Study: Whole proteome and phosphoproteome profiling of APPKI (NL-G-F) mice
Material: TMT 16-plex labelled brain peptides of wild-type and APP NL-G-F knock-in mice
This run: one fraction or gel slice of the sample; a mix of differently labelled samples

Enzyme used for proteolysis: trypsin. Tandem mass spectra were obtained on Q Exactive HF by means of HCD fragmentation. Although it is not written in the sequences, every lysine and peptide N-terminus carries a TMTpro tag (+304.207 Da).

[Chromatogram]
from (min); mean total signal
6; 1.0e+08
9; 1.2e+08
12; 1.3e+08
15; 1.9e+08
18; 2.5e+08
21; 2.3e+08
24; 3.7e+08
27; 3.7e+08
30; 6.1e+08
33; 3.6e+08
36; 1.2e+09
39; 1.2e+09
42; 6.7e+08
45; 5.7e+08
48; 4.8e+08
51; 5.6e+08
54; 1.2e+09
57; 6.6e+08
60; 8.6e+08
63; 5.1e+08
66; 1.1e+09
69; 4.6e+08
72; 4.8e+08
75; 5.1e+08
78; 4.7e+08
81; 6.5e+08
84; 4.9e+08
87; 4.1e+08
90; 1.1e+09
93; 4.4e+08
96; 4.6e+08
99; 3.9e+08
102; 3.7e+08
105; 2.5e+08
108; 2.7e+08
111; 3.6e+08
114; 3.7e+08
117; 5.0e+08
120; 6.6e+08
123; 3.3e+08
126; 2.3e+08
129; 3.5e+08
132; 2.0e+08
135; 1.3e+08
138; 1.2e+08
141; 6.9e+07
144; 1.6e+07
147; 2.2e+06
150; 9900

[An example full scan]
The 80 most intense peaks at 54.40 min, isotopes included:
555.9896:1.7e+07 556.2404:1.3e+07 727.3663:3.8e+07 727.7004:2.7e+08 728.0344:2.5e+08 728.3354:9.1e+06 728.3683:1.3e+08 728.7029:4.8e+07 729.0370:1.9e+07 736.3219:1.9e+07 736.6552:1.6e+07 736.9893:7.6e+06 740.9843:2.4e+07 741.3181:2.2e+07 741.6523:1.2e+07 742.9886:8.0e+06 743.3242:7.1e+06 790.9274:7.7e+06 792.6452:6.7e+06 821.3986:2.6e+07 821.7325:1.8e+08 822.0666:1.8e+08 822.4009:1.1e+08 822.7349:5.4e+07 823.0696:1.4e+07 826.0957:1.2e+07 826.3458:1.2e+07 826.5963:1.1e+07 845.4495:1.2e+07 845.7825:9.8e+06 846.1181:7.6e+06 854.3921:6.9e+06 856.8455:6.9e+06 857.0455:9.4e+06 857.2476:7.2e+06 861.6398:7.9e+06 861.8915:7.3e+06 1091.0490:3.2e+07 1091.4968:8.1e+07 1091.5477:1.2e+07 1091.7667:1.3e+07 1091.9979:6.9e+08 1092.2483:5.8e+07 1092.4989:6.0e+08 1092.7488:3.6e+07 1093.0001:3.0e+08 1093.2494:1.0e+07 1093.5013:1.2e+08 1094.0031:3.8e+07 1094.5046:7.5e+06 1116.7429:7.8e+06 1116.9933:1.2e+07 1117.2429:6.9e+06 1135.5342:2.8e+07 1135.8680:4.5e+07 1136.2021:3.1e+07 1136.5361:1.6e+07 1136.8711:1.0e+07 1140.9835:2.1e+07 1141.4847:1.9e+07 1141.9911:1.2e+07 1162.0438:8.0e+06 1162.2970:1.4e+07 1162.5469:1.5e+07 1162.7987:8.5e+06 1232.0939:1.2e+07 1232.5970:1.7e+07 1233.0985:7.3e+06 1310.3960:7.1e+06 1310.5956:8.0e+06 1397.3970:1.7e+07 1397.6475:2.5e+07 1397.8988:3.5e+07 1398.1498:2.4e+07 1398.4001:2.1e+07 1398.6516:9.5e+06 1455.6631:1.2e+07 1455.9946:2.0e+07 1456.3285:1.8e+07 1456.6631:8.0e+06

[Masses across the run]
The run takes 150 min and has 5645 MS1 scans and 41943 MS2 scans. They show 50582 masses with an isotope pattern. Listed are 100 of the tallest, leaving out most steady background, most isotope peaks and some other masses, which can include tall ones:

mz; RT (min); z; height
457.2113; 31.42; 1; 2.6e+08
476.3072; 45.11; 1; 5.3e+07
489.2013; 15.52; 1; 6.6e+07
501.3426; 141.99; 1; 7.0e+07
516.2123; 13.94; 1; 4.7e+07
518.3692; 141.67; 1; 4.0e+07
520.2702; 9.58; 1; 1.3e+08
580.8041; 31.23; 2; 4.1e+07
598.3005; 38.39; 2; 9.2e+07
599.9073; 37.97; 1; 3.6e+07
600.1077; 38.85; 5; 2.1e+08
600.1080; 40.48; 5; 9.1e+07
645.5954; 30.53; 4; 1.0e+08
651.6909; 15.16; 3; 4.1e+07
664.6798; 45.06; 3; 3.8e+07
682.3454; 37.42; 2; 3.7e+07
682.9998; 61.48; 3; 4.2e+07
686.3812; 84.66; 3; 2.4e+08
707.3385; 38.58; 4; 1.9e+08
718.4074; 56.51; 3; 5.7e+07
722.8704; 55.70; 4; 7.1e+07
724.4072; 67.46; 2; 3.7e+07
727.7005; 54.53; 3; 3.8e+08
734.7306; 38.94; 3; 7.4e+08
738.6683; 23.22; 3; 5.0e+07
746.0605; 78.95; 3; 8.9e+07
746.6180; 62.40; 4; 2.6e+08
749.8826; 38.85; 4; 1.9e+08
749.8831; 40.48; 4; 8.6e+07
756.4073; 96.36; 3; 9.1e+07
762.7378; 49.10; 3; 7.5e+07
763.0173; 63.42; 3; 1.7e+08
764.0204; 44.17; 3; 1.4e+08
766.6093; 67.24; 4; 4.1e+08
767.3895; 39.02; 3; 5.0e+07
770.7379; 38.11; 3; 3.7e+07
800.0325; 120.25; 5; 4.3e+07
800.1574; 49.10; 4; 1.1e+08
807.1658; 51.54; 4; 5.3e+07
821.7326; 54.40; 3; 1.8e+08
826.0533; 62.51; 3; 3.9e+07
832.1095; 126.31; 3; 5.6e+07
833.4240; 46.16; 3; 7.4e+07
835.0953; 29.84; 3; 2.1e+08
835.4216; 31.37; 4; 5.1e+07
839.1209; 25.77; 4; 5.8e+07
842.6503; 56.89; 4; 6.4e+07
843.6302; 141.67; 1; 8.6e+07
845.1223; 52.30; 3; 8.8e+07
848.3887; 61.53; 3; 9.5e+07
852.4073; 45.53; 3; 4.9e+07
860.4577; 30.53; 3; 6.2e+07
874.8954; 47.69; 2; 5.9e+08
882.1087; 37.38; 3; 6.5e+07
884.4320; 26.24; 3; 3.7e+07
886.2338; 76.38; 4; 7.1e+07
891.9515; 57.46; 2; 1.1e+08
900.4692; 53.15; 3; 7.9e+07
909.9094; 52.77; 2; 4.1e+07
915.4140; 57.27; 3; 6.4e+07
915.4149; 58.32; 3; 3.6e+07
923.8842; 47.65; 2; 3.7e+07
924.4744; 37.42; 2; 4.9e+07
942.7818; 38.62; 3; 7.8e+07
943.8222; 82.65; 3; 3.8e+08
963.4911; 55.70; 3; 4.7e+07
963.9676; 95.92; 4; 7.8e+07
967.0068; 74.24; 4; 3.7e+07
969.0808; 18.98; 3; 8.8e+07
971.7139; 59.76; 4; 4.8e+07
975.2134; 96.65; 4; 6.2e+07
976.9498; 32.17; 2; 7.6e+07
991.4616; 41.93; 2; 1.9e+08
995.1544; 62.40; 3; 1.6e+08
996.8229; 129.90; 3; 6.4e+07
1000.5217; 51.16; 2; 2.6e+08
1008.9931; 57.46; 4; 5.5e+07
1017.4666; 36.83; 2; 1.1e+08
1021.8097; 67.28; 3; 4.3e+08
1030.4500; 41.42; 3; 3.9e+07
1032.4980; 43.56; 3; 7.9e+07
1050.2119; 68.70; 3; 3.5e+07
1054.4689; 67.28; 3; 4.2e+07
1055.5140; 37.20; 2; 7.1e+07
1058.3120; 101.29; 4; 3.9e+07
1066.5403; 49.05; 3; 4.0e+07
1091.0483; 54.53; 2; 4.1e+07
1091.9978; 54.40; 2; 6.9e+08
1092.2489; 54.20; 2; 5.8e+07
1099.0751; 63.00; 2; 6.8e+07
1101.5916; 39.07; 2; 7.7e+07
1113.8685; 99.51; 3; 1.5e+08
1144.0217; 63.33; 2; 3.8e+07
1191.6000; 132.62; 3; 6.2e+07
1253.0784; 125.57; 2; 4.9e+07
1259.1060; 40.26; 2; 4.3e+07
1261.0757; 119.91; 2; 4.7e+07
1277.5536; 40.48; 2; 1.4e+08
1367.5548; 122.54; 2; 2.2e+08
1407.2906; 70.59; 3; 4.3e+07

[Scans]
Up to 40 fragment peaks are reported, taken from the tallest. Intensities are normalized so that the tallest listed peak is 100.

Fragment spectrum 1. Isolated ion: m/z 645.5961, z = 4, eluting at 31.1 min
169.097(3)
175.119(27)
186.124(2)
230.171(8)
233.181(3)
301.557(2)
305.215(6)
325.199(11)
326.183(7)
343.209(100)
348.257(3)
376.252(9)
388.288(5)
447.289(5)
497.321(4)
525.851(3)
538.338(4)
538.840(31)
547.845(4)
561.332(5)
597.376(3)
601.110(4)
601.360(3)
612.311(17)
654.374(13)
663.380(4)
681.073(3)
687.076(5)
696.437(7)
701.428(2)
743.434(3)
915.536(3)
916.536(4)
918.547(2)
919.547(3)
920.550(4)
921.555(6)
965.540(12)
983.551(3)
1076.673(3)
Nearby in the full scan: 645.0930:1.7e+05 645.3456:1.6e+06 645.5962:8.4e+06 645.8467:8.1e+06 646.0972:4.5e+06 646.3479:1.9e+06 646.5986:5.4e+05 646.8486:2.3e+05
Fragment matches:
m/z 175.119: y1 +R
m/z 343.209: y3 +PA
m/z 612.311: y6 +PGD
m/z 376.252: b1 +A
m/z 447.289: b2 +A
m/z 561.332: b3 +N
m/z 497.321: b4^2 +K
m/z 325.199: y3-18
m/z 326.183: y3-17
m/z 654.374: y10-98^2
m/z 1076.673: b5-98
m/z 538.840: b5-98^2
m/z 348.257: a1
m/z 169.097: int PA
m/z 305.215: cleaved tag
Candidates, best first:
* AANKT[+79.9663]PPKS[+79.9663]PGDPAR | 99%

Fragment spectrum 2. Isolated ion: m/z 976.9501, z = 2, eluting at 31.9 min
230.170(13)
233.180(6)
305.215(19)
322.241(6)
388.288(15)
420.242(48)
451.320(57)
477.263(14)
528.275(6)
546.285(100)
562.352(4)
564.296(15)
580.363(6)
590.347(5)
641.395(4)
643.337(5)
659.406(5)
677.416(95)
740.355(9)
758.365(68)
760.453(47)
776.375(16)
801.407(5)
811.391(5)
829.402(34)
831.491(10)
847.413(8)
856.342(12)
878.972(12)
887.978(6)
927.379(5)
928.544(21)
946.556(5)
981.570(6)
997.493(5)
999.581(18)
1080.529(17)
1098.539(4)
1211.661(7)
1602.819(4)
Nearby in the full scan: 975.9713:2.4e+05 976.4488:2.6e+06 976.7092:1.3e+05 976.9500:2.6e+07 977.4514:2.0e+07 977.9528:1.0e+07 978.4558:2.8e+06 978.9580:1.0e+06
Fragment matches:
m/z 451.320: y1 +K
m/z 580.363: y2 +E
m/z 677.416: y3 +P
m/z 420.242: b1 +D
m/z 477.263: b2 +G
m/z 856.342: b5 +S[+79.9663]PD
m/z 927.379: b6 +A
m/z 562.352: y2-18
m/z 659.406: y3-18
m/z 760.453: y4-98
m/z 831.491: y5-98
m/z 928.544: y6-98
m/z 999.581: y7-98
m/z 1080.529: y7-17
m/z 1211.661: y9-98
m/z 546.285: b3-98
m/z 643.337: b4-98
m/z 758.365: b5-98
m/z 829.402: b6-98
m/z 997.493: b8-98
m/z 305.215: cleaved tag
Candidates, best first:
* DGS[+79.9663]PDAPAT[+79.9663]PEK | 99%

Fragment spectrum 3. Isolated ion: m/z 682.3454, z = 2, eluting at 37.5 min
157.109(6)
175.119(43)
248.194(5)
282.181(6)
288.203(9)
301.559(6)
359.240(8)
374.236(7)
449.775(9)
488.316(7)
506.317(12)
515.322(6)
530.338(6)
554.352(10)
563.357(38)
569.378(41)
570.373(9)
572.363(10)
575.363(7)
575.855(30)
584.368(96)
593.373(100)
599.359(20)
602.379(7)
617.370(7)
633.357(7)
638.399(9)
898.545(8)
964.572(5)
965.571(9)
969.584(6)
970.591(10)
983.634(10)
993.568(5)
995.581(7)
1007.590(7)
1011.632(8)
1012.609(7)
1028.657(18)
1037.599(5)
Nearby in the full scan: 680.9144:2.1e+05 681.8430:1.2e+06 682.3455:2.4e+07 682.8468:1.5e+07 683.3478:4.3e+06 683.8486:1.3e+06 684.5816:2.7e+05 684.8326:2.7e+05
Fragment matches:
m/z 175.119: y1 +R
m/z 288.203: y2 +I
m/z 359.240: y3 +A
m/z 569.378: y5 +PL
m/z 157.109: y1-18
m/z 638.399: y6-98
m/z 530.338: b2-98
m/z 633.357: precursor-98^2
Candidates, best first:
* S[+79.9663]RS[+79.9663]PLAIR | 98%

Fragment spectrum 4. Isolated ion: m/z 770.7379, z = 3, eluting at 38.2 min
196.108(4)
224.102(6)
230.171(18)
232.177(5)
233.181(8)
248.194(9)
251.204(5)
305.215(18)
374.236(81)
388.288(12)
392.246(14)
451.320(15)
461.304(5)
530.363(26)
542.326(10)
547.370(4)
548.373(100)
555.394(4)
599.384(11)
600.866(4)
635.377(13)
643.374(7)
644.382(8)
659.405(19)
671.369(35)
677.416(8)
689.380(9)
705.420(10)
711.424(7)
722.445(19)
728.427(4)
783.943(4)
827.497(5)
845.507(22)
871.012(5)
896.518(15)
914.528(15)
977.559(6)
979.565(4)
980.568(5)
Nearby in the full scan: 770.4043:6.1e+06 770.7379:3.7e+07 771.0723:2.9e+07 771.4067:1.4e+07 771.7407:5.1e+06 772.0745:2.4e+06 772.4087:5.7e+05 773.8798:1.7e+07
Fragment matches:
m/z 451.320: y1 +K
m/z 548.373: y2 +P
m/z 677.416: y3 +E
m/z 845.507: y5 +PA
m/z 530.363: y2-18
m/z 659.405: y3-18
m/z 827.497: y5-18
m/z 914.528: y6-98
m/z 722.445: y8-98^2
m/z 871.012: y11-98^2
m/z 542.326: b3-98
m/z 671.369: b4-98
m/z 600.866: b6-98^2
m/z 305.215: cleaved tag
Candidates, best first:
* S[+79.9663]PAEPKS[+79.9663]PAEPK | 99%

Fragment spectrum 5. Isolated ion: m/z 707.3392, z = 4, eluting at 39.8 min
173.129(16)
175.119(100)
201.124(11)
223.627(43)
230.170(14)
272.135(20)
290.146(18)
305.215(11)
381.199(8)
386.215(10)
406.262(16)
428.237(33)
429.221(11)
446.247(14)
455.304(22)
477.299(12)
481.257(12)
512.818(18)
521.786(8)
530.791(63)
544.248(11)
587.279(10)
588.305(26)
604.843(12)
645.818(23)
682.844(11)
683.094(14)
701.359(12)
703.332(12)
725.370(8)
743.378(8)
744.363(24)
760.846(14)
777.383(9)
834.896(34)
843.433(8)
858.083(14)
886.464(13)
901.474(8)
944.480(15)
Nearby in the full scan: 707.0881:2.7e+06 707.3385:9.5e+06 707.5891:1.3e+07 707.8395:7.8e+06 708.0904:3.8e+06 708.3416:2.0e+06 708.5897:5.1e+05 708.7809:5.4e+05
Fragment matches:
m/z 175.119: y1 +R
m/z 290.146: y2 +D
m/z 446.247: y3 +R
m/z 223.627: y3^2
m/z 381.199: y6^2 +TVD
m/z 481.257: y8^2 +TV
m/z 530.791: y9^2 +V
m/z 588.305: y10^2 +D
m/z 645.818: y11^2 +D
m/z 703.332: y12^2 +D
m/z 760.846: y13^2 +D
m/z 406.262: b1 +T
m/z 477.299: b2 +A
m/z 455.304: b3^2 +K
m/z 512.818: b4^2 +D
m/z 272.135: y2-18
m/z 428.237: y3-18
m/z 429.221: y3-17
m/z 544.248: y4-17
m/z 743.378: y6-18
m/z 744.363: y6-17
m/z 843.433: y7-17
m/z 944.480: y8-17
m/z 521.786: y9-18^2
m/z 604.843: b6-98^2
m/z 777.383: b9-98^2
m/z 834.896: b10-98^2
m/z 682.844: precursor-98^4
m/z 173.129: int VT-28
m/z 201.124: int VT
m/z 305.215: cleaved tag
m/z 683.094: precursor-98^4+i
Candidates, best first:
* TAKDS[+79.9663]DDDDDVTVTVDRDR | 99%

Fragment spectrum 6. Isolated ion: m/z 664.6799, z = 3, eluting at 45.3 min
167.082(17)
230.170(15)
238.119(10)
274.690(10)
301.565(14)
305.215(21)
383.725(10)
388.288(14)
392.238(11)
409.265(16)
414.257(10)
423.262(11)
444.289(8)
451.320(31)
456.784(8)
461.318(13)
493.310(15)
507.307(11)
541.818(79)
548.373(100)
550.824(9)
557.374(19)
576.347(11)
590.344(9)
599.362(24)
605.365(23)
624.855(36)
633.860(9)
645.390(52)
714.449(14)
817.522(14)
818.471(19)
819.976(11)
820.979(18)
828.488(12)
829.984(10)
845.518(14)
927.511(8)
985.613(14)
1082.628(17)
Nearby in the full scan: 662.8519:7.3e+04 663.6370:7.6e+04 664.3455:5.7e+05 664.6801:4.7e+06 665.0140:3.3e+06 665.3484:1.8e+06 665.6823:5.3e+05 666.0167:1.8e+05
Fragment matches:
m/z 451.320: y1 +K
m/z 548.373: y2 +P
m/z 274.690: y2^2
m/z 461.318: b1 +R
m/z 845.518: b5
m/z 423.262: b5^2
m/z 507.307: b7^2 +PA
m/z 714.449: y4-98
m/z 557.374: b2-17
m/z 828.488: b5-17
m/z 414.257: b5-18^2
m/z 1082.628: b8-98
m/z 541.818: b8-98^2
m/z 590.344: b9-98^2
m/z 817.522: a5
m/z 305.215: cleaved tag
Candidates, best first:
* RLPSSPAS[+79.9663]PS[+79.9663]PK | 99%

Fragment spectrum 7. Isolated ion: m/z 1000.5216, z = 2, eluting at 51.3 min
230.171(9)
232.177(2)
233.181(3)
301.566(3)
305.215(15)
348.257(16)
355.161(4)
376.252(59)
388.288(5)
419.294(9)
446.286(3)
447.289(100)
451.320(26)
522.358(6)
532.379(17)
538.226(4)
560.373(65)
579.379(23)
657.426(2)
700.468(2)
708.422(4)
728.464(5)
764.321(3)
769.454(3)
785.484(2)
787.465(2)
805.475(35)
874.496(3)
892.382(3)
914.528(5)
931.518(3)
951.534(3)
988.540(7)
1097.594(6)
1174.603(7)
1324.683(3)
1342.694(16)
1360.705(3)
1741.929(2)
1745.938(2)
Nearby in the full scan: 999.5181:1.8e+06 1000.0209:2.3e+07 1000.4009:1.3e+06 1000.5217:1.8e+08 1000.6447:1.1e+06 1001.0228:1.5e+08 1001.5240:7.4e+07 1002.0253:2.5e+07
Fragment matches:
m/z 451.320: y1 +K
m/z 522.358: y2 +A
m/z 579.379: y3 +G
m/z 708.422: y4 +E
m/z 805.475: y5 +P
m/z 376.252: b1 +A
m/z 447.289: b2 +A
m/z 560.373: b3 +L
m/z 657.426: b4 +P
m/z 728.464: b5 +A
m/z 785.484: b6 +G
m/z 914.528: b7 +E
m/z 787.465: y5-18
m/z 874.496: y6-98
m/z 931.518: y7-98
m/z 988.540: y8-98
m/z 1174.603: y10-98
m/z 1342.694: y12-98
m/z 1097.594: b10-98
m/z 348.257: a1
m/z 419.294: a2
m/z 532.379: a3
m/z 700.468: a5
m/z 951.534: precursor-98^2
m/z 355.161: int PAGE
m/z 305.215: cleaved tag
Candidates, best first:
* AALPAGEGGS[+79.9663]PEGAK | 99%

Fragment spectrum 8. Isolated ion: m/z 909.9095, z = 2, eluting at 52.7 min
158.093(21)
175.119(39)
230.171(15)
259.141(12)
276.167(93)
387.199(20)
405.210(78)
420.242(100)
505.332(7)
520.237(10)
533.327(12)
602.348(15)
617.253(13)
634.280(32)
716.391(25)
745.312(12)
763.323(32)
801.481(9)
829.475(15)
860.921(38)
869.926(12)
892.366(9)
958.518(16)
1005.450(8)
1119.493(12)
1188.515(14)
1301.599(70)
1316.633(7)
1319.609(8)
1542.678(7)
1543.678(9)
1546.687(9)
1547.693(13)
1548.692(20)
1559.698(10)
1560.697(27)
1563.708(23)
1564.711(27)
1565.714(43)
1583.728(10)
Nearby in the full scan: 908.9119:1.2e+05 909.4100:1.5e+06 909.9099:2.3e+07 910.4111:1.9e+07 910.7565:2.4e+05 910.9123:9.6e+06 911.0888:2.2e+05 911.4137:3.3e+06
Fragment matches:
m/z 175.119: y1 +R
m/z 276.167: y2 +T
m/z 405.210: y3 +E
m/z 520.237: y4 +D
m/z 634.280: y5 +N
m/z 763.323: y6 +E
m/z 892.366: y7 +E
m/z 1005.450: y8 +L
m/z 1119.493: y9 +N
m/z 420.242: b1 +D
m/z 533.327: b2 +I
m/z 158.093: y1-17
m/z 259.141: y2-17
m/z 387.199: y3-18
m/z 617.253: y5-17
m/z 745.312: y6-18
m/z 1188.515: y10-98
m/z 1301.599: y11-98
m/z 602.348: b3-98
m/z 716.391: b4-98
m/z 829.475: b5-98
m/z 958.518: b6-98
m/z 1316.633: b9-98
m/z 505.332: a2
m/z 860.921: precursor-98^2
Candidates, best first:
* DIS[+79.9663]NLEENDETR | 99%

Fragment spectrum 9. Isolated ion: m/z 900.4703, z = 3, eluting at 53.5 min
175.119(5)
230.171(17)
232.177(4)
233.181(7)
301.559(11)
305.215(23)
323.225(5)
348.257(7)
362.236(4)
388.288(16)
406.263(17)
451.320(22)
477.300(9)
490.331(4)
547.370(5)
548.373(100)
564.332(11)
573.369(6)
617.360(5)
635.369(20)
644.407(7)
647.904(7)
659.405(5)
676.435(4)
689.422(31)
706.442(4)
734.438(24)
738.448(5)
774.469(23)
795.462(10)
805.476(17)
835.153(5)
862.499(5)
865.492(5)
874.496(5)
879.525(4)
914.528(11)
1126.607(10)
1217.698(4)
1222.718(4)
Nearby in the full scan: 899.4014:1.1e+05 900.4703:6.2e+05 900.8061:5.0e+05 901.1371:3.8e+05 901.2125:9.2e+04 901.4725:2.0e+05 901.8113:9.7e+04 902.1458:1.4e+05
Fragment matches:
m/z 451.320: y1 +K
m/z 548.373: y2 +P
m/z 774.469: y4 +PE
m/z 406.263: b1 +T
m/z 477.300: b2 +A
m/z 564.332: b3 +S
m/z 635.369: b4 +A
m/z 734.438: b5 +V
m/z 805.476: b6 +A
m/z 862.499: b7 +G
m/z 647.904: b8^2 +K
m/z 659.405: y3-18
m/z 914.528: y6-98
m/z 1126.607: y8-98
m/z 617.360: b4-18
m/z 689.422: b9-98^2
m/z 795.462: b11-98^2
m/z 706.442: a5
m/z 490.331: int GK
m/z 305.215: cleaved tag
Candidates, best first:
* TASAVAGKT[+79.9663]PDAS[+79.9663]PEPK | 99%

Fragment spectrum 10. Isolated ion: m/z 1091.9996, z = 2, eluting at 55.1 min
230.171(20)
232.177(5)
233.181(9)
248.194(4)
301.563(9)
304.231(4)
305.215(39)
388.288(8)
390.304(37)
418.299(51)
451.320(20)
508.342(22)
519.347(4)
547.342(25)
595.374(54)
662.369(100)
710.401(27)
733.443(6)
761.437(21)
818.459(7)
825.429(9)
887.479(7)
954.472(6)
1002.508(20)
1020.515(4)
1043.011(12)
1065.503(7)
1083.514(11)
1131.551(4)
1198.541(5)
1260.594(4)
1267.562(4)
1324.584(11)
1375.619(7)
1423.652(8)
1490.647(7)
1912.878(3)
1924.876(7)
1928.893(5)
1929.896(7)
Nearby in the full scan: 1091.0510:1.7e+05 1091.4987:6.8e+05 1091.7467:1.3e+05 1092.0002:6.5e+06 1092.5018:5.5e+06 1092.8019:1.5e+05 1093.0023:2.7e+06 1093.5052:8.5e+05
Fragment matches:
m/z 451.320: y1 +K
m/z 508.342: y2 +G
m/z 595.374: y3 +S
m/z 710.401: y4 +D
m/z 825.429: y5 +D
m/z 954.472: y6 +E
m/z 1083.514: y7 +E
m/z 1198.541: y8 +D
m/z 418.299: b1 +I
m/z 547.342: b2 +E
m/z 662.369: b3 +D
m/z 761.437: b4 +V
m/z 818.459: b5 +G
m/z 1065.503: y7-18
m/z 1267.562: y9-98
m/z 1324.584: y10-98
m/z 1423.652: y11-98
m/z 887.479: b6-98
m/z 1002.508: b7-98
m/z 1131.551: b8-98
m/z 1260.594: b9-98
m/z 1375.619: b10-98
m/z 1490.647: b11-98
m/z 390.304: a1
m/z 519.347: a2
m/z 733.443: a4
m/z 1043.011: precursor-98^2
m/z 305.215: cleaved tag
Candidates, best first:
* IEDVGS[+79.9663]DEEDDSGK | 99%

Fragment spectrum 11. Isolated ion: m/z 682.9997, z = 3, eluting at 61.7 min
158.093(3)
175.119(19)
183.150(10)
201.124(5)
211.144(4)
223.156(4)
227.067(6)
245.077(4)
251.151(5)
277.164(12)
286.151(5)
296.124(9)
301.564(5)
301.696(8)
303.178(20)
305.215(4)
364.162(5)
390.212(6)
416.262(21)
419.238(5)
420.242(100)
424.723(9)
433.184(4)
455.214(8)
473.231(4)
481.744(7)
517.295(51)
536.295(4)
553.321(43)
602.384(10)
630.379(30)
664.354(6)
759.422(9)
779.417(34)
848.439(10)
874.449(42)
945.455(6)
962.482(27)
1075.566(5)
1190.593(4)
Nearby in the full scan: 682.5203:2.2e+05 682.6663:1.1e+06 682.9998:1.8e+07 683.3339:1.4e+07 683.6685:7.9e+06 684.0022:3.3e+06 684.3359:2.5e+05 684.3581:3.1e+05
Fragment matches:
m/z 175.119: y1 +R
m/z 303.178: y2 +Q
m/z 416.262: y3 +I
m/z 553.321: y4 +H
m/z 277.164: y4^2
m/z 779.417: y6 +PE
m/z 390.212: y6^2
m/z 420.242: b1 +D
m/z 517.295: b2 +P
m/z 630.379: b3 +I
m/z 759.422: b4 +E
m/z 874.449: b5 +D
m/z 158.093: y1-17
m/z 286.151: y2-17
m/z 536.295: y4-17
m/z 664.354: y5-18
m/z 848.439: y7-98
m/z 424.723: y7-98^2
m/z 962.482: y8-98
m/z 481.744: y8-98^2
m/z 1075.566: y9-98
m/z 1190.593: y10-98
m/z 602.384: a3
m/z 183.150: int PI-28
m/z 211.144: int PI
m/z 223.156: int HI-28
m/z 227.067: int ED-18
m/z 245.077: int ED
m/z 251.151: int HI
m/z 364.162: int PEH
m/z 455.214: int PIED
m/z 305.215: cleaved tag
Candidates, best first:
* DPIEDINS[+79.9663]PEHIQR | 99%

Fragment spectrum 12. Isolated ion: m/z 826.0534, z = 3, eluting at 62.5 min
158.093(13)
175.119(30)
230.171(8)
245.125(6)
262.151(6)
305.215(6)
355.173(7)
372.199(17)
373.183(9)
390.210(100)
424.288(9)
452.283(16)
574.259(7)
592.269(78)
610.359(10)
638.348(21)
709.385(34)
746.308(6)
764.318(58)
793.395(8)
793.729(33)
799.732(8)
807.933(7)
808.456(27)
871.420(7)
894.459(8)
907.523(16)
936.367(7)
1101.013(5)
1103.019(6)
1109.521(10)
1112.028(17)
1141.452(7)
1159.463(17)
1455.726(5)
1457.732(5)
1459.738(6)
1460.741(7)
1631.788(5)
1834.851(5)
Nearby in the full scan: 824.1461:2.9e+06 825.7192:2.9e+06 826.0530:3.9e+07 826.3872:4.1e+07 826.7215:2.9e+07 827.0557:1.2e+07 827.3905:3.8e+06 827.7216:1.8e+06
Fragment matches:
m/z 175.119: y1 +R
m/z 262.151: y2 +S
m/z 390.210: y3 +Q
m/z 592.269: y5 +SD
m/z 764.318: y7 +GD
m/z 936.367: y9 +GD
m/z 452.283: b1 +F
m/z 638.348: b3 +GE
m/z 709.385: b4 +A
m/z 808.456: b5 +V
m/z 907.523: b6 +V
m/z 610.359: b9^2 +VGR
m/z 158.093: y1-17
m/z 245.125: y2-17
m/z 372.199: y3-18
m/z 373.183: y3-17
m/z 574.259: y5-18
m/z 746.308: y7-18
m/z 1159.463: y12-98
m/z 807.933: b14-98^2
m/z 424.288: a1
m/z 793.395: precursor-98^3
m/z 305.215: cleaved tag
Candidates, best first:
* FGEAVVVGRPGS[+79.9663]GDGDSDQSR | 99%

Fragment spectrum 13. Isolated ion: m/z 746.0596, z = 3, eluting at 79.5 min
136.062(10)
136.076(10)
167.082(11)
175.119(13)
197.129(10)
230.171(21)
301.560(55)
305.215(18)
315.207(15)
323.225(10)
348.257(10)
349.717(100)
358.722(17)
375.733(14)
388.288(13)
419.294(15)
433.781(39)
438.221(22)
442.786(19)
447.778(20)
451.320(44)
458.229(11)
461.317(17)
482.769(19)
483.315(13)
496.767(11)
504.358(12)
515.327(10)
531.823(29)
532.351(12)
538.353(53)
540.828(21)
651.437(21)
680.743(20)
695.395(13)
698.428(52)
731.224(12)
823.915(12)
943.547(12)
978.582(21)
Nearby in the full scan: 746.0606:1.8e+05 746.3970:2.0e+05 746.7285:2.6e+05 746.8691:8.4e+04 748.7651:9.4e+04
Fragment matches:
m/z 451.320: y1 +K
m/z 538.353: y2 +S
m/z 651.437: y3 +L
m/z 978.582: y6 +PTE
m/z 461.317: b1 +R
m/z 532.351: b2 +A
m/z 315.207: b3^2 +P
m/z 496.767: b6^2 +S[+79.9663]PV
m/z 515.327: b2-17
m/z 698.428: b4-98
m/z 349.717: b4-98^2
m/z 447.778: b6-98^2
m/z 504.358: a2
m/z 197.129: int PV
m/z 305.215: cleaved tag
Candidates, best first:
* RAPS[+79.9663]PVVS[+79.9663]PTELSK | 90%
* RAPS[+79.9663]PVVSPT[+79.9663]ELSK | 5%
Positional isomers that this scan does not fully resolve.

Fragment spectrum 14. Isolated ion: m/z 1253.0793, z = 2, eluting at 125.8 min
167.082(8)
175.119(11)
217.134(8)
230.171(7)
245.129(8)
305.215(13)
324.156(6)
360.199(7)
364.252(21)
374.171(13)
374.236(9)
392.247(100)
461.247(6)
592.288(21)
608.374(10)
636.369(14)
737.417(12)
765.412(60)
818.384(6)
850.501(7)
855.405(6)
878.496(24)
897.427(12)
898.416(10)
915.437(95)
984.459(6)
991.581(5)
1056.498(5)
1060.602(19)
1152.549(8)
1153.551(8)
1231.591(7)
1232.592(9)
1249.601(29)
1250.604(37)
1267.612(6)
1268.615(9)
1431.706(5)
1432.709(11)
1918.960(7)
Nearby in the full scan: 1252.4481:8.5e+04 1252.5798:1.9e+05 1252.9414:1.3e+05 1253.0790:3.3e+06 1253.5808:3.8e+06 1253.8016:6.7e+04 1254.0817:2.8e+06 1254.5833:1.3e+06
Fragment matches:
m/z 175.119: y1 +R
m/z 360.199: y3 +GQ
m/z 461.247: y4 +T
m/z 592.288: y5 +M
m/z 818.384: y7 +PE
m/z 915.437: y8 +P
m/z 392.247: b1 +S
m/z 636.369: b3 +PF
m/z 765.412: b4 +E
m/z 878.496: b5 +I
m/z 991.581: b6 +I
m/z 897.427: y8-18
m/z 898.416: y8-17
m/z 984.459: y9-98
m/z 1152.549: y11-98
m/z 1249.601: y12-98
m/z 1060.602: b7-98
m/z 364.252: a1
m/z 608.374: a3
m/z 737.417: a4
m/z 850.501: a5
m/z 217.134: int PF-28
m/z 245.129: int PF
m/z 324.156: int PPE
m/z 374.171: int PFE
m/z 305.215: cleaved tag
m/z 1153.551: y11-98+i
m/z 1250.604: y12-98+i
Candidates, best first:
* SPFEIIS[+79.9663]PPAS[+79.9663]PPEMTGQR | 99%

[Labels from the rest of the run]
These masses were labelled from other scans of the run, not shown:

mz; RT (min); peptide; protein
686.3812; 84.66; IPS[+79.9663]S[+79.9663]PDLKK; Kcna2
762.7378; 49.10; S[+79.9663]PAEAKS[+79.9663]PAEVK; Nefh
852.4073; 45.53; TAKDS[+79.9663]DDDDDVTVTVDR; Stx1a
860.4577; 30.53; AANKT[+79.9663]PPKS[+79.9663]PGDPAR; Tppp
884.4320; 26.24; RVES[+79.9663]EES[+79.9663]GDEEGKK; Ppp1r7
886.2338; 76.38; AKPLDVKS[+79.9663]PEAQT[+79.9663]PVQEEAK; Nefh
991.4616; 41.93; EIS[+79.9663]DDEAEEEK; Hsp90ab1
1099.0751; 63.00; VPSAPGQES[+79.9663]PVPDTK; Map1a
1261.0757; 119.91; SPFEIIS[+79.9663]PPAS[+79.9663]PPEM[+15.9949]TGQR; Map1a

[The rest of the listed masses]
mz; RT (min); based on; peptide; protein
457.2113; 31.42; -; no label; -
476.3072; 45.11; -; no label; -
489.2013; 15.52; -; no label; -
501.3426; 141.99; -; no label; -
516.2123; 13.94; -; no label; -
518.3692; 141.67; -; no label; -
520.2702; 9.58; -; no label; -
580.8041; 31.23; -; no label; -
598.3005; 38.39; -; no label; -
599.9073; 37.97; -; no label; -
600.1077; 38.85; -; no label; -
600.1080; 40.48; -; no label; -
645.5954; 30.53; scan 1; AANKT[+79.9663]PPKS[+79.9663]PGDPAR; Tppp
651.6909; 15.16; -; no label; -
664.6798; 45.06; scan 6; RLPSSPAS[+79.9663]PS[+79.9663]PK; Epb41l1
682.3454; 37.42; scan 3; S[+79.9663]RS[+79.9663]PLAIR; Srrm2 (or a close relative)
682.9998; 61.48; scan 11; DPIEDINS[+79.9663]PEHIQR; Gabbr2
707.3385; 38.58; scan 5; TAKDS[+79.9663]DDDDDVTVTVDRDR; Stx1a
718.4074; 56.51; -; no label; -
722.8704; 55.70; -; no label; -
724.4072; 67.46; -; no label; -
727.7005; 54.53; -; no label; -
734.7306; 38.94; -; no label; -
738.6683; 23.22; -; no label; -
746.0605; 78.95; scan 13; RAPS[+79.9663]PVVS[+79.9663]PTELSK (site uncertain); Shank2
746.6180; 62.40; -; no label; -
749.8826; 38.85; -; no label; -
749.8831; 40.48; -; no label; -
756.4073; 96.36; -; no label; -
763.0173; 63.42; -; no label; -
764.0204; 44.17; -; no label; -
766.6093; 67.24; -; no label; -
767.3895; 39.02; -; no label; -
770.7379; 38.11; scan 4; S[+79.9663]PAEPKS[+79.9663]PAEPK; Nefh
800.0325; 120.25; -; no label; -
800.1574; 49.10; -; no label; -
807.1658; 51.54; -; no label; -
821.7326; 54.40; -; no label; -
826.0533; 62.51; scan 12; FGEAVVVGRPGS[+79.9663]GDGDSDQSR; Cacna1e
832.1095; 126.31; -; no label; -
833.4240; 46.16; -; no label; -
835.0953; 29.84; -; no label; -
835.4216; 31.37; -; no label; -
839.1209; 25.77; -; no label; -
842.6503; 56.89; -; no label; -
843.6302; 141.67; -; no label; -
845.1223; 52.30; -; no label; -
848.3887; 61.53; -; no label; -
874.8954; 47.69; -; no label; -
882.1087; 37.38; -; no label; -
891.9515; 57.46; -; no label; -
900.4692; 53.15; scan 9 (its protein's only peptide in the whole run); TASAVAGKT[+79.9663]PDAS[+79.9663]PEPK; Psmd1 (rests on one peptide)
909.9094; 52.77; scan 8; DIS[+79.9663]NLEENDETR; Slc6a17
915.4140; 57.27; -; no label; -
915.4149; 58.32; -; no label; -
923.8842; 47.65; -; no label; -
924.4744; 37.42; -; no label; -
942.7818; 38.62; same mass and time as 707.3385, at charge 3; TAKDS[+79.9663]DDDDDVTVTVDRDR; Stx1a
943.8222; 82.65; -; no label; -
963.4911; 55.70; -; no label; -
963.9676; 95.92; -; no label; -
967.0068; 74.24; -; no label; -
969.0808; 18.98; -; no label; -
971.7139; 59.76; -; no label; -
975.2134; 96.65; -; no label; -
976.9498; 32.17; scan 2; DGS[+79.9663]PDAPAT[+79.9663]PEK; Map2
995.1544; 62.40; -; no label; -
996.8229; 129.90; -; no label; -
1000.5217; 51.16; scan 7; AALPAGEGGS[+79.9663]PEGAK; Amph
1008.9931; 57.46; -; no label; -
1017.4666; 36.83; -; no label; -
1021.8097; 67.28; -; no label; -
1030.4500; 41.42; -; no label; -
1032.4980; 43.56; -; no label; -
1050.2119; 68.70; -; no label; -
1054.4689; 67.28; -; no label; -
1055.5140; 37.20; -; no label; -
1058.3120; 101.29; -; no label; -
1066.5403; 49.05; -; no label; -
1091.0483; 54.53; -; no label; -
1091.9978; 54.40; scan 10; IEDVGS[+79.9663]DEEDDSGK; Hsp90ab1
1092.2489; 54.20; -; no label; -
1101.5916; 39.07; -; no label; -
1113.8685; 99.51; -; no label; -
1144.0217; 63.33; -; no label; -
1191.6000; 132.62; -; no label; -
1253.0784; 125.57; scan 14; SPFEIIS[+79.9663]PPAS[+79.9663]PPEMTGQR; Map1a
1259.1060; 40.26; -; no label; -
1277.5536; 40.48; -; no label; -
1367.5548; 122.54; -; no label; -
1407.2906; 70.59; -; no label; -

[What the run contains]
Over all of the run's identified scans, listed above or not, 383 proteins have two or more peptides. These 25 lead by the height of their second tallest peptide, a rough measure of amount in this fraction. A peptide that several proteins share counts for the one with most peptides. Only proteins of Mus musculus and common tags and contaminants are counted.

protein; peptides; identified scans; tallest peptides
Heat shock protein HSP 90-beta (Hsp90ab1, P11499); 3; 29; 6.9e+08 1.9e+08 3.3e+06
Neurofilament heavy polypeptide (Nefh, P19246); 22; 35; 7.5e+07 7.1e+07 3.7e+07
Microtubule-associated protein 1A (Map1a, Q9QYR6); 26; 82; 6.8e+07 4.9e+07 3.4e+07
Syntaxin-1A (Stx1a, O35526); 3; 28; 1.9e+08 4.9e+07 7.0e+05
Beta-adducin (Add2, Q9QYB8); 9; 25; 7.4e+08 3.3e+07 9.0e+06
Microtubule-associated protein 2 (Map2, P20357); 23; 62; 7.6e+07 2.8e+07 1.4e+07
Heat shock protein HSP 90-alpha (Hsp90aa1, P07901); 7; 11; 2.6e+07 2.4e+07 1.1e+07
Erythrocyte membrane protein band 4.1 like 1 (Epb41l1, E9PV14); 12; 28; 3.8e+07 2.1e+07 7.3e+06
Ankyrin-2 (Ank2, Q8C8R3); 19; 45; 2.2e+07 1.7e+07 8.2e+06
SH3-containing GRB2-like protein 3-interacting protein 1 (Sgip1, Q8VD37); 11; 32; 1.7e+07 1.3e+07 1.0e+07
Neurofilament medium polypeptide (Nefm, P08553); 10; 24; 8.8e+07 1.1e+07 6.4e+06
Myc box-dependent-interacting protein 1 (Bin1, O08539); 3; 16; 2.7e+07 1.1e+07 8.1e+05
Microtubule-associated protein 1B (Map1b, P14873); 26; 57; 1.5e+07 9.9e+06 3.4e+06
Alpha-adducin (Add1, Q9QYC0); 7; 23; 8.9e+06 8.0e+06 3.0e+06
Serine/threonine-protein kinase PRP4 homolog (Prp4k, Q61136); 4; 6; 2.5e+07 7.9e+06 2.9e+06
Microtubule-associated protein tau (Mapt, P10637); 15; 60; 1.1e+07 7.5e+06 4.2e+06
Serine/arginine repetitive matrix protein 1 (Srrm1, Q52KI8); 19; 58; 2.1e+07 7.5e+06 4.9e+06
Tubulin polymerization-promoting protein (Tppp, Q7TQD2); 3; 15; 1.0e+08 7.1e+06 3.0e+06
Stathmin (Stmn1, P54227); 4; 18; 1.5e+07 6.4e+06 2.8e+06
Solute carrier family 12 member 5 (Slc12a5, Q91V14); 3; 10; 8.8e+06 6.3e+06 4.8e+05
Splicing factor, arginine/serine-rich 19 (Scaf1, Q5U4C3); 3; 8; 7.8e+06 6.2e+06 2.2e+06
Dihydropyrimidinase-related protein 2 (Dpysl2, A0AAQ4VMY7); 6; 21; 8.8e+07 5.9e+06 5.2e+06
Plakophilin-4 (Pkp4, Q68FH0); 7; 14; 6.9e+06 5.9e+06 2.6e+06
Myristoylated alanine-rich C-kinase substrate (Marcks, P26645); 6; 19; 1.5e+07 5.0e+06 2.1e+06
Catenin delta-2 (Ctnnd2, O35927); 7; 16; 7.4e+06 4.9e+06 3.6e+06